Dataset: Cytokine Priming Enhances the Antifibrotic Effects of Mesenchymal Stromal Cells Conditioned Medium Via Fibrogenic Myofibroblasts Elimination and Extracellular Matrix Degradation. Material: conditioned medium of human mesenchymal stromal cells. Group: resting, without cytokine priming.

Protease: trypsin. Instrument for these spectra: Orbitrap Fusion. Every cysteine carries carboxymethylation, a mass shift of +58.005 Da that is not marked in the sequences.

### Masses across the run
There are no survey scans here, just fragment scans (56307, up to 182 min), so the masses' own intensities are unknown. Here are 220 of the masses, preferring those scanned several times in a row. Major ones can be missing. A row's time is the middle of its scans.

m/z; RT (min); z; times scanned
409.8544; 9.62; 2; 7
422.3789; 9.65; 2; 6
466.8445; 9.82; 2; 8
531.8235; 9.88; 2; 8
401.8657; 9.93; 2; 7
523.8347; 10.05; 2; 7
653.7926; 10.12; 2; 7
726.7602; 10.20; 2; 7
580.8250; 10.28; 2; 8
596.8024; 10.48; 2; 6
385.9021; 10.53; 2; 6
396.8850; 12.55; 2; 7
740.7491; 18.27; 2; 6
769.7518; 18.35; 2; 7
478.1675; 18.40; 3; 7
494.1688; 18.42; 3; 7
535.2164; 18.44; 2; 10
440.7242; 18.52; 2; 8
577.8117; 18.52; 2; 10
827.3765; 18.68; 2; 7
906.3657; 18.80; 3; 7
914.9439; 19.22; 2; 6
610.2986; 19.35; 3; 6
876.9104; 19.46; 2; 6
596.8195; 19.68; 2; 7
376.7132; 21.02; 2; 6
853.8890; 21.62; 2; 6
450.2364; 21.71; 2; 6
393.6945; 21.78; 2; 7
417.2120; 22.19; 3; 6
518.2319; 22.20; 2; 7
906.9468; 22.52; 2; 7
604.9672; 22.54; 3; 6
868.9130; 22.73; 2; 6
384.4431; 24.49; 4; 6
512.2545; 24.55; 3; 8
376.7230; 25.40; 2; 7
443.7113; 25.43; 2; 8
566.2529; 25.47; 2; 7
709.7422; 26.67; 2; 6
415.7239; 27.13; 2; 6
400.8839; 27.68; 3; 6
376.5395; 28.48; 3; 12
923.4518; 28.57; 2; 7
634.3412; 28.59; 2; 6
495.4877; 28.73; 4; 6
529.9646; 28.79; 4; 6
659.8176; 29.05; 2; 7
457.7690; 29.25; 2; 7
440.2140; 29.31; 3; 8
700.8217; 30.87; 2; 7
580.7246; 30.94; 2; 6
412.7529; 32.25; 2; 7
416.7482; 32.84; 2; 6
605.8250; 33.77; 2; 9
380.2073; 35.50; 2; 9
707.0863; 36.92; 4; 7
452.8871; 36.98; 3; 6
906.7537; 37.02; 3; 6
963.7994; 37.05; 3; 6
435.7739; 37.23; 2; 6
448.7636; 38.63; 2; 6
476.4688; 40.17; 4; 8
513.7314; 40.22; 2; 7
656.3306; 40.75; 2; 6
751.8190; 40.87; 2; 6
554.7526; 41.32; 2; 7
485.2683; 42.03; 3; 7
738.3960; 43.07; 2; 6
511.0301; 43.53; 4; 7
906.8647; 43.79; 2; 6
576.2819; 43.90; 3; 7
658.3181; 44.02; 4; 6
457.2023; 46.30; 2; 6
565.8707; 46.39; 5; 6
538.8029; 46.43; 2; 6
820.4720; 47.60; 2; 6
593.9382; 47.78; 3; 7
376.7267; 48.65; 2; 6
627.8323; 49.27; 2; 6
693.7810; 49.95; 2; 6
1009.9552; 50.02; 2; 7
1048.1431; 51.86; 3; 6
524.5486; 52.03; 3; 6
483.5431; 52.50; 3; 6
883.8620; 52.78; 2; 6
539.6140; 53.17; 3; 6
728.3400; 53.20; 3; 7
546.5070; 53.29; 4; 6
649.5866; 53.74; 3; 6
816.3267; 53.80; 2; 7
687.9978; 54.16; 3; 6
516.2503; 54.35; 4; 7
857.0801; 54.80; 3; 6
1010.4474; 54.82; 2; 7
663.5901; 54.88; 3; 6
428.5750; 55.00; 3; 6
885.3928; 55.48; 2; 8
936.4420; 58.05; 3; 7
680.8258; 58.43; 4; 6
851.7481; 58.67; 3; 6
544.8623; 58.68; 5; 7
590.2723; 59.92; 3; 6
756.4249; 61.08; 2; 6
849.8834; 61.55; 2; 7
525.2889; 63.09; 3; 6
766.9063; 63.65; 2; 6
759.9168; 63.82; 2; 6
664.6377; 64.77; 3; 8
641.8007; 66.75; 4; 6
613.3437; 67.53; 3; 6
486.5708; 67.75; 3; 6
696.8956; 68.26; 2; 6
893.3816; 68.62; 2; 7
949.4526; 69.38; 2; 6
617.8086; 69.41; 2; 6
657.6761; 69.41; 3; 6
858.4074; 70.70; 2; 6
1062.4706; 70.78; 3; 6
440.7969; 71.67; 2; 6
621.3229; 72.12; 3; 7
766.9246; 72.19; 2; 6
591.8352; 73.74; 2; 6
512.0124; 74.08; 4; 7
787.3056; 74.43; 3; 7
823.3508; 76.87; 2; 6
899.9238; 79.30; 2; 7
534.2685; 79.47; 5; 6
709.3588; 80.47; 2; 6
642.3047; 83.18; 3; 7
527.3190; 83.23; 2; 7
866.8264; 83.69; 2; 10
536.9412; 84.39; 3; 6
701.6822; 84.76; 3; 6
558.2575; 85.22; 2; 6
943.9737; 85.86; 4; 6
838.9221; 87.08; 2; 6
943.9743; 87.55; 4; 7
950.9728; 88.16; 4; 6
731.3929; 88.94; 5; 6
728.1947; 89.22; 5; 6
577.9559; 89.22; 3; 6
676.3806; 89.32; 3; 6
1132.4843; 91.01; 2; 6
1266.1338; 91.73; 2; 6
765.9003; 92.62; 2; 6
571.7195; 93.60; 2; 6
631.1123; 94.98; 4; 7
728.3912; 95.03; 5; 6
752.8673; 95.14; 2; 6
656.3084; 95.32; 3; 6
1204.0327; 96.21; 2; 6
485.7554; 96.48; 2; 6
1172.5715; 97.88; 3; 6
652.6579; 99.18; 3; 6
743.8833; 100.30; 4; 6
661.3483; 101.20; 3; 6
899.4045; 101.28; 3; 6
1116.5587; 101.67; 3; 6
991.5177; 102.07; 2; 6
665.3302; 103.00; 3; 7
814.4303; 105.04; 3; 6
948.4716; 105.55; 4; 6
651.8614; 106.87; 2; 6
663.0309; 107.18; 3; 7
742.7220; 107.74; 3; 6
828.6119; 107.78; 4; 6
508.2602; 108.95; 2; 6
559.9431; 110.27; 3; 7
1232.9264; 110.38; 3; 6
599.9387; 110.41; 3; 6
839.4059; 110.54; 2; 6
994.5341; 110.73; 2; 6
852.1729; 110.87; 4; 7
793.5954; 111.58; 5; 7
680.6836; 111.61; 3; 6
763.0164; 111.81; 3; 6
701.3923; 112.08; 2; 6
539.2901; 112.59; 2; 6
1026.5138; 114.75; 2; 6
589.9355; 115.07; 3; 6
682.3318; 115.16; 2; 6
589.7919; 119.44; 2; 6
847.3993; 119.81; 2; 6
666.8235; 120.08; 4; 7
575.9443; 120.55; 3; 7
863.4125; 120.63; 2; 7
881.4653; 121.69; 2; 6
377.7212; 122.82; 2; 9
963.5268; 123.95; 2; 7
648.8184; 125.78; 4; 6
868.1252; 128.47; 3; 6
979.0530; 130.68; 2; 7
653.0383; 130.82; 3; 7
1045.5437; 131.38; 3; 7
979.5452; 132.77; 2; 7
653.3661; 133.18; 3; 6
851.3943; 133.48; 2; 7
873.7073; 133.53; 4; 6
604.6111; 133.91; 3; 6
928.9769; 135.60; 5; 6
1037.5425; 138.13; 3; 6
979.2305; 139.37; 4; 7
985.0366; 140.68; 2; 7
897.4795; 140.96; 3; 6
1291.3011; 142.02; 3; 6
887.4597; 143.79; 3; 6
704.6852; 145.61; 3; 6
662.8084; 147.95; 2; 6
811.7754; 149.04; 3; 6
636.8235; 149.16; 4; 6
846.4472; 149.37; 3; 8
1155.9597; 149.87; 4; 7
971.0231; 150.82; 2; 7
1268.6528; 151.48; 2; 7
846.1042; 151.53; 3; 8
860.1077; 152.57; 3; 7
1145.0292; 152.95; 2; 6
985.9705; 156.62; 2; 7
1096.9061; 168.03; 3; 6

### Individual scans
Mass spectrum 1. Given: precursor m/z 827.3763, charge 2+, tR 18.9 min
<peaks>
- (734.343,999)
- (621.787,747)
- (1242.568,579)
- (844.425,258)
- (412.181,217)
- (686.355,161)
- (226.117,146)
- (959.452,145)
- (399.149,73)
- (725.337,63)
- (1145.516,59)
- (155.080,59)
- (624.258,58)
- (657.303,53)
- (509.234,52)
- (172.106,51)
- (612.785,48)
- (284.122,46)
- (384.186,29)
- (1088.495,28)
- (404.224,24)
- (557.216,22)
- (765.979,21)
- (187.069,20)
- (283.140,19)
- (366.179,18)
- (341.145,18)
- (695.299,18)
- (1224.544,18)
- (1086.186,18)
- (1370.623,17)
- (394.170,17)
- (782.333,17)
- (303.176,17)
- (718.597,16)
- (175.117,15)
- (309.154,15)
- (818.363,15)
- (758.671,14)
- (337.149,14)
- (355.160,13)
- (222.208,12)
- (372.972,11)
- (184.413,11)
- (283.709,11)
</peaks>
Fragment ions: 175.12 (y1 +R), 303.18 (y3 +GA), 404.22 (y4 +T), 686.36 (y7 +PGQ), 844.43 (y9 +GT), 959.45 (y10 +N(deam)), 1088.50 (y11 +E), 1145.52 (y12 +G), 1242.57 (y13 +P), 621.79 (y13(2+)), 657.30 (y14(2+) +A), 1370.62 (y15 +G), 734.34 (y16(2+) +P), 187.07 (b2 +GE), 284.12 (b3 +P), 341.15 (b4 +G), 412.18 (b5 +A), 509.23 (b6 +P), 695.30 (b8 +GE), 612.79 (y13-18(2+)), 725.34 (y16-18(2+)), 394.17 (b5-18), 384.19 (a5), 818.36 (precursor-18(2+)), 155.08 (internal-PG), 226.12 (internal-PGA), 283.14 (internal-PGQ), 355.16 (internal-EPGA), 399.15 (internal-PGEN(deam)), 557.22 (internal-PGEN(deam)GT)
Potential peptides:
1. GEPGAPGEN(deam)GTPGQTGAR, 0.99
From: Collagen alpha-2(I) chain (COL1A2, P08123)

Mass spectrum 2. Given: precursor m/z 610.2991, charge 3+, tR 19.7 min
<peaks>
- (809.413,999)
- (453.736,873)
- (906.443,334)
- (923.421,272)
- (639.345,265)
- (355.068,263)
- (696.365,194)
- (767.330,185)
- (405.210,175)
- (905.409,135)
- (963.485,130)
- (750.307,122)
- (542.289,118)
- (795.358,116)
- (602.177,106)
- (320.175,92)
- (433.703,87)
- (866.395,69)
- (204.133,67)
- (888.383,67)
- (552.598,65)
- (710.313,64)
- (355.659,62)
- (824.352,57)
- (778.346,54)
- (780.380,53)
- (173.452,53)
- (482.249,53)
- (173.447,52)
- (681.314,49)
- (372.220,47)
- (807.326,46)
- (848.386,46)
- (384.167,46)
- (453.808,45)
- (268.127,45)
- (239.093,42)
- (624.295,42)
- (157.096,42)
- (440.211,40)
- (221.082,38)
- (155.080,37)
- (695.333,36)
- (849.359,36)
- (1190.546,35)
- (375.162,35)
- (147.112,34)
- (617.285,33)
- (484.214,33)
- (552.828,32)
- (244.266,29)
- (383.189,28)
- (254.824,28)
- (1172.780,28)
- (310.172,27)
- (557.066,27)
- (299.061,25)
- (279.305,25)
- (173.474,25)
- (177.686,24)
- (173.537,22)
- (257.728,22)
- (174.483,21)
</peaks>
Fragment ions: 147.11 (y1 +K), 204.13 (y2 +G), 372.22 (y4 +PA), 542.29 (y6 +P(ox)G), 639.35 (y7 +P), 320.18 (y7(2+)), 696.37 (y8 +G), 809.41 (y9 +P(ox)), 405.21 (y9(2+)), 453.74 (y10(2+) +P), 963.49 (y11 +G), 482.25 (y11(2+)), 695.33 (y16(2+)), 780.38 (y18(2+) +P(ox)G), 157.10 (b2 +VG), 383.19 (b4 +P(ox)P(ox)), 440.21 (b5 +G), 624.30 (b7 +PS), 681.31 (b8 +G), 795.36 (b9 +N), 866.40 (b10 +A), 923.42 (b11 +G), 1190.55 (b14 +PP(ox)G), 848.39 (b10-18), 849.36 (b10-17), 905.41 (b11-18), 155.08 (internal-GP), 268.13 (internal-P(ox)GP), 484.21 (internal-PSGNAG)
Potential peptides:
1. VGP(ox)P(ox)GPSGNAGPP(ox)GPP(ox)GPAGK, 0.75
2. something else, 0.25
From: Collagen alpha-1(I) chain (COL1A1, P02452), if the peptide is right

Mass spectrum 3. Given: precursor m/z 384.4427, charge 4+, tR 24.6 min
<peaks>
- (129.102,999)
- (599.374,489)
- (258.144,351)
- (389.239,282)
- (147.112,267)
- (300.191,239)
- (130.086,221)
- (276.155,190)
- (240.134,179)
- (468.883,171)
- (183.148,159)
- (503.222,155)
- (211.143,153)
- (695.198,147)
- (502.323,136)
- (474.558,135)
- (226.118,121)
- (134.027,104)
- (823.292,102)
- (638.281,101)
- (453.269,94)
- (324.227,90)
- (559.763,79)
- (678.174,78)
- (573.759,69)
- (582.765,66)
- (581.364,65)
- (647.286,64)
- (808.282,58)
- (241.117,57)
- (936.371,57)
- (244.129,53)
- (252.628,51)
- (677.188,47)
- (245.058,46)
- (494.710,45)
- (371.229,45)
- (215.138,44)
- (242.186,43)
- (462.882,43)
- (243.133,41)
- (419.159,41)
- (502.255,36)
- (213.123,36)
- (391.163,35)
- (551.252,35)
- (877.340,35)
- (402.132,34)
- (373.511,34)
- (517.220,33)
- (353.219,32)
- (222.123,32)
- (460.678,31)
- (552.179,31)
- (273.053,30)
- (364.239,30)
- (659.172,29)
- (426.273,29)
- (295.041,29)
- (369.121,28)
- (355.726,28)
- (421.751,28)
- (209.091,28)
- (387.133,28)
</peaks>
Fragment ions: 147.11 (y1 +K), 276.16 (y2 +E), 389.24 (y3 +L), 502.32 (y4 +L), 599.37 (y5 +P), 300.19 (y5(2+)), 364.24 (y6(2+) +K), 421.75 (y7(2+) +D), 502.26 (y8(2+) +C), 582.77 (y9(2+) +C), 647.29 (y10(2+) +E), 474.56 (y11(3+) +K), 242.19 (b2 +LK), 371.23 (b3 +E), 808.28 (b6 +CCD), 936.37 (b7 +K), 517.22 (b8(2+) +P), 573.76 (b9(2+) +L), 129.10 (y1-18), 130.09 (y1-17), 258.14 (y2-18), 581.36 (y5-18), 355.73 (y6-17(2+)), 638.28 (y10-18(2+)), 353.22 (b3-18), 183.15 (internal-PL-28), 211.14 (internal-PL), 215.14 (internal-LE-28), 243.13 (internal-LE), 244.13 (internal-DK), 324.23 (internal-PLL), 419.16 (internal-KEC), 453.27 (internal-PLLE)
Potential peptides:
1. LKECCDKPLLEK, 0.99
From: Albumin (ALB, P02769, Bos taurus), a common contaminant

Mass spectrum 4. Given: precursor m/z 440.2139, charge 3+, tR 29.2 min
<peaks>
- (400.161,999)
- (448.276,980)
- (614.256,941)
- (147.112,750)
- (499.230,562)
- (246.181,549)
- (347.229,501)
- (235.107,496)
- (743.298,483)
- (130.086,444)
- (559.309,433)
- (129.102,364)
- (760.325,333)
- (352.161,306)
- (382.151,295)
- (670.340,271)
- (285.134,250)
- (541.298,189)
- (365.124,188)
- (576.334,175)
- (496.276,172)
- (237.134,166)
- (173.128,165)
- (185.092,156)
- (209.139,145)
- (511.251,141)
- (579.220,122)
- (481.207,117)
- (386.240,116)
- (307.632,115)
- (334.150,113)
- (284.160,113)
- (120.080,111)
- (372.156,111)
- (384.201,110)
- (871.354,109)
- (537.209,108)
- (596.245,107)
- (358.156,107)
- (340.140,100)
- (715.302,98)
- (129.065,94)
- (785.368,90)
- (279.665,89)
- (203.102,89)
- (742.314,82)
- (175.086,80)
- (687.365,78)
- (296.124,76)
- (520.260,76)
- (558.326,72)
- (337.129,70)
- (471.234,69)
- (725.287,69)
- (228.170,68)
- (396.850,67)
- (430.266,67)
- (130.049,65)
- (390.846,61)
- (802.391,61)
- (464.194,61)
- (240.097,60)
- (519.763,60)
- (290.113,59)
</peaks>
Fragment ions: 147.11 (y1 +K), 246.18 (y2 +V), 347.23 (y3 +T), 448.28 (y4 +T), 576.33 (y5 +Q), 400.16 (b3 +DFH), 499.23 (b4 +V), 614.26 (b5 +D), 307.63 (b5(2+)), 743.30 (b6 +E), 372.16 (b6(2+)), 871.35 (b7 +Q), 129.10 (y1-18), 130.09 (y1-17), 228.17 (y2-18), 430.27 (y4-18), 558.33 (y5-18), 559.31 (y5-17), 279.67 (y5-18(2+)), 687.37 (y6-18), 802.39 (y7-18), 519.76 (y9-18(2+)), 520.26 (y9-17(2+)), 382.15 (b3-18), 596.25 (b5-18), 725.29 (b6-18), 235.11 (a2), 471.23 (a4), 715.30 (a6), 185.09 (internal-TT-18), 203.10 (internal-TT), 209.14 (internal-HV-28), 237.13 (internal-HV), 285.13 (internal-FH), 352.16 (internal-HVD), 384.20 (internal-FHV), 481.21 (internal-HVDE), 120.08 (Imm-F)
Potential peptides:
1. DFHVDEQTTVK, 0.99
From: Alpha-1-antiproteinase (SERPINA1, P34955, Bos taurus), a common contaminant

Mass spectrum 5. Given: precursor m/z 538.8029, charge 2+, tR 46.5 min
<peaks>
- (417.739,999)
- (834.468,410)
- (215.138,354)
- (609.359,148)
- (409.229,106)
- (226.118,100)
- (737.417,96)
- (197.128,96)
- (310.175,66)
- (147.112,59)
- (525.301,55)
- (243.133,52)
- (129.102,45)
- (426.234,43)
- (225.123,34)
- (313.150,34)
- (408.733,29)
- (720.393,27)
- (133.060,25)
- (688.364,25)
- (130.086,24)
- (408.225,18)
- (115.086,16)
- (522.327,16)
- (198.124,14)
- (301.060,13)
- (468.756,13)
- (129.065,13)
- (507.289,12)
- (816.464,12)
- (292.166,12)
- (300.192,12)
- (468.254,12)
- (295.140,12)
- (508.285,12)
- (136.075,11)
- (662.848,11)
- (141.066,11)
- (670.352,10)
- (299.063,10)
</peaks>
Fragment ions: 147.11 (y1 +K), 310.18 (y2 +Y), 522.33 (y4 +IV), 609.36 (y5 +S), 737.42 (y6 +Q), 834.47 (y7 +P), 417.74 (y7(2+)), 243.13 (b2 +EL), 129.10 (y1-18), 130.09 (y1-17), 292.17 (y2-18), 720.39 (y6-17), 816.46 (y7-18), 408.73 (y7-18(2+)), 409.23 (y7-17(2+)), 225.12 (b2-18), 215.14 (a2), 198.12 (internal-PQ-28), 226.12 (internal-PQ), 295.14 (internal-PQS-18), 300.19 (internal-SIV), 313.15 (internal-PQS), 426.23 (internal-LPQS), 525.30 (internal-PQSIV), 688.36 (internal-PQSIVY), 136.08 (Imm-Y)
Potential peptides:
1. ELPQSIVYK, 0.99
From: EGF-containing fibulin-like extracellular matrix protein 1 (EFEMP1, Q12805)

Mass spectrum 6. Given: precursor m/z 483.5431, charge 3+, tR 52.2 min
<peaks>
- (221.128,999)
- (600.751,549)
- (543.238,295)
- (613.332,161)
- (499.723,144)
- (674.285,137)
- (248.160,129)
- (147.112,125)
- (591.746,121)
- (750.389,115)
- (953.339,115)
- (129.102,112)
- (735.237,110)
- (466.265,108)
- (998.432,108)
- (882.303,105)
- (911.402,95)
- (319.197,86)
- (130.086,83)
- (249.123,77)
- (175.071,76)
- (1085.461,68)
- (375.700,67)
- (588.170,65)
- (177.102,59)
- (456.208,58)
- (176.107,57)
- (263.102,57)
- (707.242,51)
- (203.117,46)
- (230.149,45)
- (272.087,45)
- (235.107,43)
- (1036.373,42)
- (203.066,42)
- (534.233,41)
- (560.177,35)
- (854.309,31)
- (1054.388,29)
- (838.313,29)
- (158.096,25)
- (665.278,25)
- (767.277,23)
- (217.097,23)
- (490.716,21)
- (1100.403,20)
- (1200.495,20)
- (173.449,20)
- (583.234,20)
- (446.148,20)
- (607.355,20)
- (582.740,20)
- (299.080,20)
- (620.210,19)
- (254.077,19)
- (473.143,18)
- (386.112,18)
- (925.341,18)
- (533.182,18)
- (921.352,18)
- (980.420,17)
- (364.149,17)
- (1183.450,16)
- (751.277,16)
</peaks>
Fragment ions: 147.11 (y1 +K), 248.16 (y2 +T), 319.20 (y3 +A), 466.27 (y4 +F), 613.33 (y5 +F), 750.39 (y6 +H), 375.70 (y6(2+)), 911.40 (y7 +C), 456.21 (y7(2+)), 998.43 (y8 +S), 499.72 (y8(2+)), 1085.46 (y9 +S), 543.24 (y9(2+)), 1200.50 (y10 +D), 600.75 (y10(2+)), 674.29 (y11(2+) +F), 249.12 (b2 +TF), 364.15 (b3 +D), 129.10 (y1-18), 130.09 (y1-17), 230.15 (y2-18), 980.42 (y8-18), 490.72 (y8-18(2+)), 534.23 (y9-18(2+)), 591.75 (y10-18(2+)), 665.28 (y11-18(2+)), 1183.45 (b10-18), 221.13 (a2), 175.07 (internal-SS), 203.07 (internal-DS), 235.11 (internal-FD-28), 263.10 (internal-FD), 299.08 (internal-CH), 386.11 (internal-SCH), 446.15 (internal-CHF), 473.14 (internal-SSCH), 533.18 (internal-SCHF)
Potential peptides:
1. TFDSSCHFFATK, 0.99
From: SPARC (SPARC, P09486)

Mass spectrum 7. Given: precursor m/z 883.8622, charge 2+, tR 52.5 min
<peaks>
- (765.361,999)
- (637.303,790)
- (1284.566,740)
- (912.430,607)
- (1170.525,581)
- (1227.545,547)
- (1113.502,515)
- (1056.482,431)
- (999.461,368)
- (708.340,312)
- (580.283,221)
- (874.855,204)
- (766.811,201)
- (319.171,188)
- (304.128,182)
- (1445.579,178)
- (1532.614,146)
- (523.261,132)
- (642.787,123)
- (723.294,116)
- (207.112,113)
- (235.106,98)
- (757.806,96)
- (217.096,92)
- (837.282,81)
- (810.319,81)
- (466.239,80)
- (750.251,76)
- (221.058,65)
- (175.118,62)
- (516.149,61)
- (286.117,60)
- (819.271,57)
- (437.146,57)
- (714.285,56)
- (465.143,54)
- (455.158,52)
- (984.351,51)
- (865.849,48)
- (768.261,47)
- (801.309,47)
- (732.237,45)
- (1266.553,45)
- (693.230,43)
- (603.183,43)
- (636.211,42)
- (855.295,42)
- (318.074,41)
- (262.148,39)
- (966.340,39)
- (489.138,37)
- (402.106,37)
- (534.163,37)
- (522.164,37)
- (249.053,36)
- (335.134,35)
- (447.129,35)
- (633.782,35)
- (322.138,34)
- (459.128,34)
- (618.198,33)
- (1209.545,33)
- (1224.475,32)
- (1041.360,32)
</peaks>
Fragment ions: 175.12 (y1 +R), 262.15 (y2 +S), 319.17 (y3 +G), 466.24 (y4 +F), 523.26 (y5 +G), 580.28 (y6 +G), 637.30 (y7 +G), 708.34 (y8 +A), 765.36 (y9 +G), 912.43 (y10 +F), 999.46 (y11 +S), 1056.48 (y12 +G), 1113.50 (y13 +G), 1170.53 (y14 +G), 1227.55 (y15 +G), 1284.57 (y16 +G), 642.79 (y16(2+)), 1445.58 (y17 +C), 723.29 (y17(2+)), 1532.61 (y18 +S), 766.81 (y18(2+)), 810.32 (y19(2+) +S), 235.11 (b2 +FS), 322.14 (b3 +S), 768.26 (b9), 855.30 (b10 +S), 1209.55 (y15-18), 1266.55 (y16-18), 633.78 (y16-18(2+)), 714.29 (y17-18(2+)), 757.81 (y18-18(2+)), 217.10 (b2-18), 304.13 (b3-18), 465.14 (b4-18), 522.16 (b5-18), 636.21 (b7-18), 693.23 (b8-18), 750.25 (b9-18), 837.28 (b10-18), 984.35 (b11-18), 207.11 (a2), 874.86 (precursor-18(2+)), 221.06 (internal-SC-28), 249.05 (internal-SC)
Potential peptides:
1. FSSCGGGGGSFGAGGGFGSR, 0.99
From: Keratin, type II cytoskeletal 1 (KRT1, P04264) (or a close relative), a common contaminant

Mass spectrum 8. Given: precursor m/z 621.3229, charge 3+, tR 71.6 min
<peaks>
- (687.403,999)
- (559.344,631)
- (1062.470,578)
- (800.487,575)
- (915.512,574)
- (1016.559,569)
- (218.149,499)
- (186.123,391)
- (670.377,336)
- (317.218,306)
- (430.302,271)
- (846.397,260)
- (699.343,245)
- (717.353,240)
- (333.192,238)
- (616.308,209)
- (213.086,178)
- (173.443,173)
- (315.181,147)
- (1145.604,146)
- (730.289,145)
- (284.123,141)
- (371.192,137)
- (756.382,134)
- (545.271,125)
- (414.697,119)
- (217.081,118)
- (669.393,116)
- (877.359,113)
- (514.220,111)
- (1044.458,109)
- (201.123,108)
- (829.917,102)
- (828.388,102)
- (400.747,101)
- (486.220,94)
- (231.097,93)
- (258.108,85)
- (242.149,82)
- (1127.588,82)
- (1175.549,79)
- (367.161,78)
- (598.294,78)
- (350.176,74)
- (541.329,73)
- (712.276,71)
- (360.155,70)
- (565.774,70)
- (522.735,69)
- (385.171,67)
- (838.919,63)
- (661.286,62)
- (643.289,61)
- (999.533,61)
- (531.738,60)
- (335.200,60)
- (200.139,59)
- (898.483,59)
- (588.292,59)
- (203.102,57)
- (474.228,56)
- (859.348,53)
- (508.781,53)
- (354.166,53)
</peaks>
Fragment ions: 218.15 (y2 +AK), 317.22 (y3 +V), 430.30 (y4 +L), 559.34 (y5 +E), 687.40 (y6 +Q), 800.49 (y7 +L), 400.75 (y7(2+)), 915.51 (y8 +D), 1016.56 (y9 +T), 508.78 (y9(2+)), 1145.60 (y10 +E), 838.92 (y15(2+)), 186.12 (b2 +GK), 333.19 (b3 +F), 545.27 (b5 +PD), 616.31 (b6 +A), 717.35 (b7 +T), 846.40 (b8 +E), 474.23 (b9(2+) +T), 1062.47 (b10 +D), 531.74 (b10(2+)), 1175.55 (b11 +L), 200.14 (y2-18), 201.12 (y2-17), 541.33 (y5-18), 669.39 (y6-18), 670.38 (y6-17), 335.20 (y6-18(2+)), 898.48 (y8-17), 999.53 (y9-17), 1127.59 (y10-18), 756.38 (y14-18(2+)), 829.92 (y15-18(2+)), 315.18 (b3-18), 598.29 (b6-18), 699.34 (b7-18), 350.18 (b7-18(2+)), 828.39 (b8-18), 414.70 (b8-18(2+)), 1044.46 (b10-18), 522.74 (b10-18(2+)), 203.10 (internal-TE-28), 213.09 (internal-PD), 217.08 (internal-TD), 231.10 (internal-TE), 242.15 (internal-LQ), 258.11 (internal-QE), 284.12 (internal-PDA), 360.16 (internal-FPD), 371.19 (internal-LQE), 385.17 (internal-PDAT), 486.22 (internal-DLQE)
Potential peptides:
1. GKFPDATETDLQELVAK, 0.99
From: Vitamin D-binding protein (GC, Q3MHN5, Bos taurus), a common contaminant

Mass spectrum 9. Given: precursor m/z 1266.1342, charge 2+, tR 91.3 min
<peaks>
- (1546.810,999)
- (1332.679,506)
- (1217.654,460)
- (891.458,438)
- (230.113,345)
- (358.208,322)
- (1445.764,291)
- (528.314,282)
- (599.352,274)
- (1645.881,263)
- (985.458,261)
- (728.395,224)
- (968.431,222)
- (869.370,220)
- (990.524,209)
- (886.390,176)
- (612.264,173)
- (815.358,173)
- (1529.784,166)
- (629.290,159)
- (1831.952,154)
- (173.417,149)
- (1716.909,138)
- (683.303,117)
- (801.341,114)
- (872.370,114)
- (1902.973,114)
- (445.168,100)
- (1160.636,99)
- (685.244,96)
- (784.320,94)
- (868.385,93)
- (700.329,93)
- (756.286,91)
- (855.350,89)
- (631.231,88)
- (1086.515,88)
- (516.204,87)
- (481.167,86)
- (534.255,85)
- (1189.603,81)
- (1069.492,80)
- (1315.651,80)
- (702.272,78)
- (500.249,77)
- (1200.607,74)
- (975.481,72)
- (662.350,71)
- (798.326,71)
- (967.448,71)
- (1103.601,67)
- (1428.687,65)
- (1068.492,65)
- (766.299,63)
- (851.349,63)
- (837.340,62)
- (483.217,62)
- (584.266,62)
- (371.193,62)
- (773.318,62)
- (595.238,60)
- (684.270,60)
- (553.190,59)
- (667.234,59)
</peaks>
Fragment ions: 230.11 (y2 +PN), 358.21 (y3 +K), 528.31 (y5 +GL), 599.35 (y6 +A), 728.40 (y7 +E), 891.46 (y8 +Y), 990.52 (y9 +V), 1103.60 (y10 +L), 1160.64 (y11 +G), 1217.65 (y12 +G), 1332.68 (y13 +D), 1445.76 (y14 +L), 1546.81 (y15 +T), 1645.88 (y16 +V), 1716.91 (y17 +A), 1831.95 (y18 +D), 1902.97 (y19 +A), 500.25 (b5), 629.29 (b6 +E), 700.33 (b7 +A), 815.36 (b8 +D), 886.39 (b9 +A), 985.46 (b10 +V), 1086.52 (b11 +T), 1315.65 (y13-17), 1529.78 (y15-17), 483.22 (b5-17), 612.26 (b6-17), 683.30 (b7-17), 798.33 (b8-17), 868.39 (b9-18), 869.37 (b9-17), 967.45 (b10-18), 968.43 (b10-17), 1068.49 (b11-18), 1069.49 (b11-17), 371.19 (internal-EAGL), 445.17 (internal-SNNE)
Potential peptides:
1. AISNNEADAVTLDGGLVYEAGLKPN, 0.99
From: Serotransferrin (TF, Q29443, Bos taurus), a common contaminant

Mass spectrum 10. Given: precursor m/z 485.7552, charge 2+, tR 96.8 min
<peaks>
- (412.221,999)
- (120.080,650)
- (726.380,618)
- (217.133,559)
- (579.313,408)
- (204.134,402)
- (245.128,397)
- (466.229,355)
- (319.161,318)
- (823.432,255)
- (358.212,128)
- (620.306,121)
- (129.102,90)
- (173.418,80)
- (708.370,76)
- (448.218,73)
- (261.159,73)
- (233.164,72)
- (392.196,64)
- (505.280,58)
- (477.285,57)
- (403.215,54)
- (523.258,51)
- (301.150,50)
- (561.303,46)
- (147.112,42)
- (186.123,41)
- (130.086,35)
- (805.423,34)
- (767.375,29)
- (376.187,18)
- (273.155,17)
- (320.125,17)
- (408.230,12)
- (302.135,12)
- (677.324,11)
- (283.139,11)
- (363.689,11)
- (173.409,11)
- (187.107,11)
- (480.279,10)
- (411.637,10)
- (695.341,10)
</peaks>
Fragment ions: 147.11 (y1 +K), 204.13 (y2 +G), 319.16 (y3 +N(deam)), 466.23 (y4 +F), 579.31 (y5 +L), 726.38 (y6 +F), 823.43 (y7 +P), 412.22 (y7(2+)), 245.13 (b2 +FP), 392.20 (b3 +F), 505.28 (b4 +L), 767.38 (b6 +FN(deam)), 129.10 (y1-18), 130.09 (y1-17), 186.12 (y2-18), 187.11 (y2-17), 301.15 (y3-18), 302.14 (y3-17), 448.22 (y4-18), 217.13 (a2), 477.29 (a4), 233.16 (internal-FL-28), 261.16 (internal-FL), 320.13 (internal-FN(deam)G), 358.21 (internal-PFL), 376.19 (internal-LFN(deam)), 408.23 (internal-FLF), 523.26 (internal-FLFN(deam)), 620.31 (internal-PFLFN(deam)), 677.32 (internal-PFLFN(deam)G), 120.08 (Imm-F)
Potential peptides:
1. FPFLFN(deam)GK, 0.99
From: 72 kDa type IV collagenase (MMP2, P08253) (or a close relative)

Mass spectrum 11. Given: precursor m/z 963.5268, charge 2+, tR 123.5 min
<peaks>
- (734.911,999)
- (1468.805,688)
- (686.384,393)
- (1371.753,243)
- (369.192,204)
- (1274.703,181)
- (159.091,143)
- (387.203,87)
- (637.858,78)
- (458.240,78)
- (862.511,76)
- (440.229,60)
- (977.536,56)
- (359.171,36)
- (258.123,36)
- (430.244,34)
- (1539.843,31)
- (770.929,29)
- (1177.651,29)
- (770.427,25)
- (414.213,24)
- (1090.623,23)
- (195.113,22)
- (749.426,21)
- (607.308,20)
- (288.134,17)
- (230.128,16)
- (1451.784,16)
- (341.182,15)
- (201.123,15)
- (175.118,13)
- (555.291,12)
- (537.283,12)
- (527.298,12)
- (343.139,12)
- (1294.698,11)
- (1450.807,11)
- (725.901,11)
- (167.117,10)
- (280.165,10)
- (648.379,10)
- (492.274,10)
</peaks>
Fragment ions: 175.12 (y1 +R), 648.38 (y5), 749.43 (y6 +T), 862.51 (y7 +L), 977.54 (y8 +D), 1090.62 (y9 +I), 1177.65 (y10 +S), 1274.70 (y11 +P), 637.86 (y11(2+)), 1371.75 (y12 +P), 686.38 (y12(2+)), 1468.81 (y13 +P), 734.91 (y13(2+)), 1539.84 (y14 +A), 770.43 (y14(2+)), 201.12 (b2 +VT), 387.20 (b3 +W), 458.24 (b4 +A), 555.29 (b5 +P), 1450.81 (y13-18), 1451.78 (y13-17), 725.90 (y13-18(2+)), 369.19 (b3-18), 440.23 (b4-18), 537.28 (b5-18), 430.24 (a4), 527.30 (a5), 167.12 (internal-PP-28), 195.11 (internal-PP), 230.13 (internal-WA-28), 258.12 (internal-WA), 288.13 (internal-TW), 359.17 (internal-TWA), 607.31 (internal-PPPSID), 159.09 (Imm-W), 770.93 (y14(2+) isotope)
Potential peptides:
1. VTWAPPPSIDLTNFLVR, 0.99
From: Fibronectin (FN1, P02751)

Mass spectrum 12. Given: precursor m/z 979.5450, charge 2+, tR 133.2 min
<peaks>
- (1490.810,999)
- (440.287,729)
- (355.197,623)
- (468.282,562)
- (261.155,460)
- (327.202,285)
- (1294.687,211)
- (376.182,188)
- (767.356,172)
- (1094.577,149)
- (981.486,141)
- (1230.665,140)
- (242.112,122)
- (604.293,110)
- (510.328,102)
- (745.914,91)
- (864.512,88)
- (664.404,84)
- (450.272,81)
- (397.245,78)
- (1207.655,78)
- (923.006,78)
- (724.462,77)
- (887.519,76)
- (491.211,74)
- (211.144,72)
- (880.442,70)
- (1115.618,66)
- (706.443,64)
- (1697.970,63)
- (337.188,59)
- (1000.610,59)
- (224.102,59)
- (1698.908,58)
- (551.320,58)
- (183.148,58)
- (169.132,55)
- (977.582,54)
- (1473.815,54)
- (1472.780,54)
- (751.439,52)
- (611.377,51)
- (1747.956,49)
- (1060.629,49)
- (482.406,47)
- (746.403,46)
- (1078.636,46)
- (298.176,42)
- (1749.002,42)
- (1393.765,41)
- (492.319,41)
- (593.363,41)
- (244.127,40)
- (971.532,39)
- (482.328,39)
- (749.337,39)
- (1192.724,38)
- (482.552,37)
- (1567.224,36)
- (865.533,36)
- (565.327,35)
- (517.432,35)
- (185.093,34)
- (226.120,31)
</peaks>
Fragment ions: 261.16 (y2 +NK), 376.18 (y3 +N(deam)), 491.21 (y4 +D), 604.29 (y5 +L), 767.36 (y6 +Y), 880.44 (y7 +L), 981.49 (y8 +T), 1094.58 (y9 +L), 1207.66 (y10 +L), 1294.69 (y11 +S), 1393.77 (y12 +V), 1490.81 (y13 +P), 745.91 (y13(2+)), 1747.96 (y16 +SGL), 923.01 (y17(2+) +P), 211.14 (b2 +LP), 298.18 (b3 +S), 355.20 (b4 +G), 468.28 (b5 +L), 565.33 (b6 +P), 664.40 (b7 +V), 751.44 (b8 +S), 864.51 (b9 +L), 1078.64 (b11 +LT), 244.13 (y2-17), 749.34 (y6-18), 337.19 (b4-18), 450.27 (b5-18), 1060.63 (b11-18), 183.15 (a2), 327.20 (a4), 440.29 (a5), 185.09 (internal-PS), 224.10 (internal-PSG-18), 242.11 (internal-PSG), 397.25 (internal-LPVS), 510.33 (internal-PVSLL), 551.32 (internal-PSGLPV), 611.38 (internal-PVSLLT)
Potential peptides:
1. LPSGLPVSLLTLYLDN(deam)NK, 0.95
From: Lumican (LUM, P51884)

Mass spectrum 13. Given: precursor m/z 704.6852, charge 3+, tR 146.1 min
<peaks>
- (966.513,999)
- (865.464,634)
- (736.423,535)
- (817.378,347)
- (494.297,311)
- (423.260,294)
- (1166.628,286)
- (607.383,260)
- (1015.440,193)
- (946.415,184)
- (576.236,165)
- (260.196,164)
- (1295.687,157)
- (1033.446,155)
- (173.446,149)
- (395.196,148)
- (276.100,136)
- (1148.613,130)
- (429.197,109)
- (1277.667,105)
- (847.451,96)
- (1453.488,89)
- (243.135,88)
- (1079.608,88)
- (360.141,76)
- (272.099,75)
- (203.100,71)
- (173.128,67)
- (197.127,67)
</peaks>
Fragment ions: 260.20 (y2 +LK), 423.26 (y3 +Y), 494.30 (y4 +A), 607.38 (y5 +L), 736.42 (y6 +E), 865.46 (y7 +E), 966.51 (y8 +T), 1079.61 (y9 +L), 1166.63 (y10 +S), 1295.69 (y11 +E), 429.20 (b4), 576.24 (b5 +M(ox)), 817.38 (b7 +QI), 946.42 (b8 +E), 1033.45 (b9 +S), 847.45 (y7-18), 1148.61 (y10-18), 1277.67 (y11-18), 1015.44 (b9-18), 243.14 (internal-LE), 276.10 (internal-M(ox)Q), 360.14 (internal-TEE)
Potential peptides:
1. ADLEM(ox)QIESLTEELAYLK, 0.99
From: Keratin, type I cytoskeletal 10 (KRT10, P13645) (or a close relative), a common contaminant

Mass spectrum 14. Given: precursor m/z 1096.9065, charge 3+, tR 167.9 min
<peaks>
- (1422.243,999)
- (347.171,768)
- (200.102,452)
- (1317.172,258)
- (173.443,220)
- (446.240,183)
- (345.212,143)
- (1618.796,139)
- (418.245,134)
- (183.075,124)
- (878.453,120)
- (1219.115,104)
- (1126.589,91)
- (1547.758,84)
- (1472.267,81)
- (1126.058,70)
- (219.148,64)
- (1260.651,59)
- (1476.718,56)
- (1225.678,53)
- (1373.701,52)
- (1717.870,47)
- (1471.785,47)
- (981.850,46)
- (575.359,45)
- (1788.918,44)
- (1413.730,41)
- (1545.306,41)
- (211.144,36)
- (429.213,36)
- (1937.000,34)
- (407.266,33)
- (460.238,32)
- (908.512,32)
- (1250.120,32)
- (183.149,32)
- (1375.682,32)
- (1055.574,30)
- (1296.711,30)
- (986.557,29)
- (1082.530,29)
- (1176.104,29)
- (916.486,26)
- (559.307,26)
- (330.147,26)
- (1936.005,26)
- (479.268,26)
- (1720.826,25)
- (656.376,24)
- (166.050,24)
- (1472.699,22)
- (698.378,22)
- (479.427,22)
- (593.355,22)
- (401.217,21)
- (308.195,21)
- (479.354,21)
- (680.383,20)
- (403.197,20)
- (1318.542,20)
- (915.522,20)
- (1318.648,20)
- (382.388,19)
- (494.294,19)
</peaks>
Fragment ions: 345.21 (y3 +PTK), 460.24 (y4 +D), 559.31 (y5 +V), 915.52 (y8 +KEV), 986.56 (y9 +A), 1260.65 (y11 +CI), 1375.68 (y12 +D), 1476.72 (y13 +T), 1547.76 (y14 +A), 1618.80 (y15 +A), 1717.87 (y16 +V), 1788.92 (y17 +A), 1936.01 (y18 +F), 1082.53 (y20(2+) +VE), 1126.06 (y21(2+) +S), 1219.12 (y23(2+) +SV), 1317.17 (y25(2+) +PV), 1373.70 (y26(2+) +L), 1422.24 (y27(2+) +P), 1471.79 (y28(2+) +V), 1545.31 (y29(2+) +F), 200.10 (b2 +AQ), 347.17 (b3 +F), 446.24 (b4 +V), 656.38 (b6 +PL), 1413.73 (y27-17(2+)), 183.08 (b2-17), 330.15 (b3-17), 429.21 (b4-17), 418.25 (a4), 183.15 (internal-PL-28), 211.14 (internal-PL), 308.20 (internal-PLP), 407.27 (internal-VPLP), 494.29 (internal-PLPVS), 1937.00 (y18 isotope)
Potential peptides:
1. AQFVPLPVSVSVEFAVAATDCIAKEVVDPTK, 0.99
From: Alpha-2-HS-glycoprotein (AHSG, P12763, Bos taurus), a common contaminant

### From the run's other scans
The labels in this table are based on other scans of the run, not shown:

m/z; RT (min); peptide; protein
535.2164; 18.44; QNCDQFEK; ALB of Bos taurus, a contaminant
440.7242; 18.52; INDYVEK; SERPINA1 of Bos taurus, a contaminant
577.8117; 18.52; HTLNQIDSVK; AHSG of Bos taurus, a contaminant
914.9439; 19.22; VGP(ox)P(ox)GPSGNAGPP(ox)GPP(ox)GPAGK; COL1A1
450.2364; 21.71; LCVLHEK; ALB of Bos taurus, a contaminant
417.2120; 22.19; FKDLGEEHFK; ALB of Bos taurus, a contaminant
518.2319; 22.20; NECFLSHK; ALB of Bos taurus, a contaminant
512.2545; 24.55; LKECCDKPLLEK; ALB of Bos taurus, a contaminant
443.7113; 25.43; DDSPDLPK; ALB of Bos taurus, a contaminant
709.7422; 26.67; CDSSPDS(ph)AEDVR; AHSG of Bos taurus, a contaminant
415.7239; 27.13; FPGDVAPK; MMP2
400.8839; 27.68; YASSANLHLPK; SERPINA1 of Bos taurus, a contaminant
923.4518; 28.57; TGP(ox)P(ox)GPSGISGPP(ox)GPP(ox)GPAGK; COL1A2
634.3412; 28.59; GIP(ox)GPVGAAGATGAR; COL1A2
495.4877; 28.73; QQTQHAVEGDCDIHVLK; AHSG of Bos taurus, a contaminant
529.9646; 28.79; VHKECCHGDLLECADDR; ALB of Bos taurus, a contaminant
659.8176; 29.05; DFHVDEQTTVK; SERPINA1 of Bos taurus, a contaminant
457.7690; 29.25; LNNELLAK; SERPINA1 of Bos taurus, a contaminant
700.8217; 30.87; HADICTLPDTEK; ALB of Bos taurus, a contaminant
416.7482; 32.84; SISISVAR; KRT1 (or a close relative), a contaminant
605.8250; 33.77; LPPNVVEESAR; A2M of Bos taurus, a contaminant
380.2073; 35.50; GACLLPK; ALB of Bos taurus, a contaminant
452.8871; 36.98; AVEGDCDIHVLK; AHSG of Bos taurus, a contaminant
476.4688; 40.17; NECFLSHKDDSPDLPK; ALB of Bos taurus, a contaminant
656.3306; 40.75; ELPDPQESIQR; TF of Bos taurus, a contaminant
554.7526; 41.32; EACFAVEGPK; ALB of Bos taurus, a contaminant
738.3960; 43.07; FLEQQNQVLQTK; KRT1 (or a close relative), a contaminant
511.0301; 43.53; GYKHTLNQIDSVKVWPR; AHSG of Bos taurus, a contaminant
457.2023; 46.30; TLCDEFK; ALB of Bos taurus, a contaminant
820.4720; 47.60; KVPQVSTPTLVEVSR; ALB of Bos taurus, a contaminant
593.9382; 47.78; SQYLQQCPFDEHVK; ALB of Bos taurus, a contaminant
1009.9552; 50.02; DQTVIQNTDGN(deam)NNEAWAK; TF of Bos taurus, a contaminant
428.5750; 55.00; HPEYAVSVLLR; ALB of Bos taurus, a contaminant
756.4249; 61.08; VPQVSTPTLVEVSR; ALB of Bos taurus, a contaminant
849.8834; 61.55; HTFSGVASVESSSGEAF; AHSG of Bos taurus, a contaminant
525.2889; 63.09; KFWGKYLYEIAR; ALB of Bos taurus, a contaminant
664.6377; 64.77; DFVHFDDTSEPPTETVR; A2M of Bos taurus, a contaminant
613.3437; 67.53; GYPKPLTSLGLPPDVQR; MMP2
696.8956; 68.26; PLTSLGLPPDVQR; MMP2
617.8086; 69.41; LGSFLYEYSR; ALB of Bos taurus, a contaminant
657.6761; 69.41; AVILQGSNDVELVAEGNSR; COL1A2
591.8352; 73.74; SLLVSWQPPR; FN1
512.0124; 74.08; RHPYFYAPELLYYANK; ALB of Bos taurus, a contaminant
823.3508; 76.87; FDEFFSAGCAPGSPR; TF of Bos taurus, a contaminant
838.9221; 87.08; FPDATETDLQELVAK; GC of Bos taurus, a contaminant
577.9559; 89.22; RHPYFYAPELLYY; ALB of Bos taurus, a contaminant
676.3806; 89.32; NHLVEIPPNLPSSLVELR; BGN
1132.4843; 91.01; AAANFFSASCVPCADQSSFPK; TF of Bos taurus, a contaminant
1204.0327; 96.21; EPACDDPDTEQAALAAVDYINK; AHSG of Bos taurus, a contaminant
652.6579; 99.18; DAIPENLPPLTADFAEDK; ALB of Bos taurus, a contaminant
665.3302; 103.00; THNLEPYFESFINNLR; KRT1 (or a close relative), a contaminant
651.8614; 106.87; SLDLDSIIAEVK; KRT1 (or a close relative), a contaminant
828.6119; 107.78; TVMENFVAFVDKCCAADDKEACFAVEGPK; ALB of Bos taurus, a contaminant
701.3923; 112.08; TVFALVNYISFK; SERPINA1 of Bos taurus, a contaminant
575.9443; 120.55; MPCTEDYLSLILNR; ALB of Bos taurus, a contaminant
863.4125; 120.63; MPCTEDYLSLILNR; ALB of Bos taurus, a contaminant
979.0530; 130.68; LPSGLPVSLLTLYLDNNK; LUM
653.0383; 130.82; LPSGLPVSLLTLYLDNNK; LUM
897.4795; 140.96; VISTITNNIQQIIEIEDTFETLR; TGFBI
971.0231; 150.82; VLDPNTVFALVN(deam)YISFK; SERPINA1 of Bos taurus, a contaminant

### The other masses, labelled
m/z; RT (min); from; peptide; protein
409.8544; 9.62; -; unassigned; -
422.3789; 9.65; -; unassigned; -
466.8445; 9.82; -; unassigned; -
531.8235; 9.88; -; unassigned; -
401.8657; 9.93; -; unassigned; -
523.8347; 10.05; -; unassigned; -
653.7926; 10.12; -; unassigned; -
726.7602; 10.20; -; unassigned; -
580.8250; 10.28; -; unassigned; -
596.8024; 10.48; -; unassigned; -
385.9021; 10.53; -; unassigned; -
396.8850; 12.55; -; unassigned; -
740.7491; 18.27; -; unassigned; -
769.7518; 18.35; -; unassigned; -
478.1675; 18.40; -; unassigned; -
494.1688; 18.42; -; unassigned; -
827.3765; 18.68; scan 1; GEPGAPGEN(deam)GTPGQTGAR; COL1A2
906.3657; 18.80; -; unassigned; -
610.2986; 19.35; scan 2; VGP(ox)P(ox)GPSGNAGPP(ox)GPP(ox)GPAGK (uncertain); COL1A1, if the peptide is right
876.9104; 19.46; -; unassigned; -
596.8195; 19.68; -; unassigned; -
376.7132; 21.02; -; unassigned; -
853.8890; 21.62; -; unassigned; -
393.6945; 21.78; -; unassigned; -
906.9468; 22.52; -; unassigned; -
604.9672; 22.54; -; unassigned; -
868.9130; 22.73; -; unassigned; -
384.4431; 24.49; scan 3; LKECCDKPLLEK; ALB of Bos taurus, a contaminant
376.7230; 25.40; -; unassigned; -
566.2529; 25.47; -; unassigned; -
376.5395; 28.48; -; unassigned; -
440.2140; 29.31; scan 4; DFHVDEQTTVK; SERPINA1 of Bos taurus, a contaminant
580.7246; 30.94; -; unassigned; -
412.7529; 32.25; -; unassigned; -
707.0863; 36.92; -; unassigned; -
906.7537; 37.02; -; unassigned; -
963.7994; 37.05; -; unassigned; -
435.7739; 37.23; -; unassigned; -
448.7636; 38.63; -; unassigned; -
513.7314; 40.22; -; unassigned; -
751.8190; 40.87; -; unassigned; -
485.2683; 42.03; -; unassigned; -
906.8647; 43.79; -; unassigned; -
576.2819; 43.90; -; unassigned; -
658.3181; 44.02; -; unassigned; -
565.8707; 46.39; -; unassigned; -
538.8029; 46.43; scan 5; ELPQSIVYK; EFEMP1
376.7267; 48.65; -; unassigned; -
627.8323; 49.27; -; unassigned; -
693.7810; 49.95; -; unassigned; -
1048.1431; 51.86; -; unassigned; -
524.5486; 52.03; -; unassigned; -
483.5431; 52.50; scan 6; TFDSSCHFFATK; SPARC
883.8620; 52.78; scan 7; FSSCGGGGGSFGAGGGFGSR; KRT1 (or a close relative), a contaminant
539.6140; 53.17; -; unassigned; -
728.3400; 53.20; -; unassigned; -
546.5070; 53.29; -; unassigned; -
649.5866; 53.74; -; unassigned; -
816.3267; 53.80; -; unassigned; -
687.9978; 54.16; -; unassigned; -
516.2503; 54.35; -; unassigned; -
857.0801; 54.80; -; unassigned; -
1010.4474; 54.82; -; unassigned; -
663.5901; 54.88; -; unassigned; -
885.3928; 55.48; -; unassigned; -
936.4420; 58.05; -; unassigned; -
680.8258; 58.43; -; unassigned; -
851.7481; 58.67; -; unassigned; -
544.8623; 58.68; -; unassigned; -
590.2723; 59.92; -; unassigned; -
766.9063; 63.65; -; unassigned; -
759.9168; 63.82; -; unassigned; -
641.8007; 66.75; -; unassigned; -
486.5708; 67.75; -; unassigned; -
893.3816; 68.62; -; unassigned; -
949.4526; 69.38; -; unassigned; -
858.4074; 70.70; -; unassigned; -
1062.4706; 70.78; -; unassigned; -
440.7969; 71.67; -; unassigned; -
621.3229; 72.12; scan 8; GKFPDATETDLQELVAK; GC of Bos taurus, a contaminant
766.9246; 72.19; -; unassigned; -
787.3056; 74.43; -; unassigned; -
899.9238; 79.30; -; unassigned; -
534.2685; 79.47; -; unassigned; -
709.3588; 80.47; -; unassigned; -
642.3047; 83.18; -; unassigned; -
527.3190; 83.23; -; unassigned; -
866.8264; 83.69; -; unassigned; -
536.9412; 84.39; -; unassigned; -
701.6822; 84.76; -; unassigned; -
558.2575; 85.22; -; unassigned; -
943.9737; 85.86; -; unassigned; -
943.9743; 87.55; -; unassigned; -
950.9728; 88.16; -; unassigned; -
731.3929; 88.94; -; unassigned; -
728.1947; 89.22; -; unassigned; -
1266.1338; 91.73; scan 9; AISNNEADAVTLDGGLVYEAGLKPN; TF of Bos taurus, a contaminant
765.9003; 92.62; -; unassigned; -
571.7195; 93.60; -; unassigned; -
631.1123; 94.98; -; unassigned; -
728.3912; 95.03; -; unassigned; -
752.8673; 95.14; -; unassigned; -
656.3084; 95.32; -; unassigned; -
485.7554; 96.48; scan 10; FPFLFN(deam)GK; MMP2 (or a close relative)
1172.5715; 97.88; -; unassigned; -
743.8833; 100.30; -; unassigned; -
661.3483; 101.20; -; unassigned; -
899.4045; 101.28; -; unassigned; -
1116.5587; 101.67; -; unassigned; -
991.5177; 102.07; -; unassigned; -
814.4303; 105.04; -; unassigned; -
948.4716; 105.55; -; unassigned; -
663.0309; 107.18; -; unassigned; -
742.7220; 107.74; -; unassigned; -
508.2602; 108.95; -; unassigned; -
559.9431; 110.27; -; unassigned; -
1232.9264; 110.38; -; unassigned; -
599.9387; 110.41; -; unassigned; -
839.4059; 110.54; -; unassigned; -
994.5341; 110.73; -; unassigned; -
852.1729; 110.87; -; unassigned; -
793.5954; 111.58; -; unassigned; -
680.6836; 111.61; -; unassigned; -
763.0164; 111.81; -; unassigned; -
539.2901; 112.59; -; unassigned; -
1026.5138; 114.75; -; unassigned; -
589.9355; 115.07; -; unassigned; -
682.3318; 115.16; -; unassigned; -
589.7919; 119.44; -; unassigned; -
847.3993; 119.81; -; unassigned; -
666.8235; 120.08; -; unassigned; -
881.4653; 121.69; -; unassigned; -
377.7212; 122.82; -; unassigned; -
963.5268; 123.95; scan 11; VTWAPPPSIDLTNFLVR; FN1
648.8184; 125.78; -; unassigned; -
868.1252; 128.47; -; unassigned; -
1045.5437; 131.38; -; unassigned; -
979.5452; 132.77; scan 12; LPSGLPVSLLTLYLDN(deam)NK; LUM
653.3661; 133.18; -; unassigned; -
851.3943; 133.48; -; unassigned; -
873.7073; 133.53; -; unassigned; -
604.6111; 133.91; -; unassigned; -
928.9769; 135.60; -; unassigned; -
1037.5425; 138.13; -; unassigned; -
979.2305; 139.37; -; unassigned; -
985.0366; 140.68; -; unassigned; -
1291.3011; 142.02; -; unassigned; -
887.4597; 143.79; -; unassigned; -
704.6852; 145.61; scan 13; ADLEM(ox)QIESLTEELAYLK; KRT10 (or a close relative), a contaminant
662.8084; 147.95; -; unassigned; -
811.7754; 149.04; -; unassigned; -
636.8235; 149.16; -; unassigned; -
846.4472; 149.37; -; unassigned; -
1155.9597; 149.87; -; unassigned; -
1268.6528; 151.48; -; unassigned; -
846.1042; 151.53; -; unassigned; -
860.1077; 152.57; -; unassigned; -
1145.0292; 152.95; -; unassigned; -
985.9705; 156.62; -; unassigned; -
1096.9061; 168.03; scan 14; AQFVPLPVSVSVEFAVAATDCIAKEVVDPTK; AHSG of Bos taurus, a contaminant

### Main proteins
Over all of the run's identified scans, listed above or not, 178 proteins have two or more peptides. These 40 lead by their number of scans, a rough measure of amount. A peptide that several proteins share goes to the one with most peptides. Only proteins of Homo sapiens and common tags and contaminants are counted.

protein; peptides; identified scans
Albumin (ALB, P02769, Bos taurus), a common contaminant; 224; 2080
Alpha-2-HS-glycoprotein (AHSG, P12763, Bos taurus), a common contaminant; 76; 675
Serotransferrin (TF, Q29443, Bos taurus), a common contaminant; 118; 484
Alpha-1-antiproteinase (SERPINA1, P34955, Bos taurus), a common contaminant; 72; 419
Alpha-2-macroglobulin (A2M, Q7SIH1, Bos taurus), a common contaminant; 114; 348
Collagen alpha-2(I) chain (COL1A2, P08123); 72; 304
Fibronectin (FN1, P02751); 111; 302
Collagen alpha-1(I) chain (COL1A1, P02452); 66; 246
Complement C3 (C3, Q2UVX4, Bos taurus), a common contaminant; 86; 184
Trypsin (P00761, Sus scrofa), a common contaminant; 26; 168
72 kDa type IV collagenase (MMP2, P08253); 48; 161
Keratin, type II cytoskeletal 1 (KRT1, P04264), a common contaminant; 48; 144
Vitamin D-binding protein (GC, Q3MHN5, Bos taurus), a common contaminant; 41; 138
Keratin, type I cytoskeletal 9 (KRT9, P35527), a common contaminant; 39; 112
Keratin, type I cytoskeletal 10 (KRT10, P13645), a common contaminant; 41; 109
Cartilage oligomeric matrix protein (COMP, P49747); 36; 86
SPARC (SPARC, P09486); 24; 85
Transforming growth factor-beta-induced protein ig-h3 (TGFBI, Q15582); 29; 84
Collagen alpha-1(VI) chain (COL6A1, P12109); 33; 74
Thrombospondin-1 (THBS1, P07996); 40; 72
Collagen alpha-1(III) chain (COL3A1, P02461); 30; 69
Antithrombin-III (SERPINC1, P41361, Bos taurus), a common contaminant; 29; 69
Periostin (POSTN, Q15063); 33; 67
Apolipoprotein A-I (APOA1, P15497, Bos taurus), a common contaminant; 30; 66
Lumican (LUM, P51884); 24; 66
Inter-alpha-trypsin inhibitor heavy chain H4 (ITIH4, Q3T052, Bos taurus), a common contaminant; 33; 60
Keratin, type II cytoskeletal 2 epidermal (KRT2, P35908), a common contaminant; 30; 55
Complement C1s subcomponent (C1S, P09871); 22; 54
Complement C1r subcomponent (C1R, P00736); 28; 52
Fibulin-1 (FBLN1, P23142); 26; 52
EGF-containing fibulin-like extracellular matrix protein 1 (EFEMP1, Q12805); 19; 51
Prosaposin (PSAP, P07602); 21; 45
Pentraxin-related protein PTX3 (PTX3, P26022); 18; 44
Decorin (DCN, P07585); 16; 44
Metalloproteinase inhibitor 1 (TIMP1, P01033); 18; 43
Glia-derived nexin (SERPINE2, P07093); 20; 42
Thrombospondin-2 (THBS2, P35442); 25; 39
Collagen alpha-1(XII) chain (COL12A1, Q99715); 32; 35
Plasminogen activator inhibitor 1 (SERPINE1, P05121); 19; 35
Galectin-3-binding protein (LGALS3BP, Q08380); 17; 33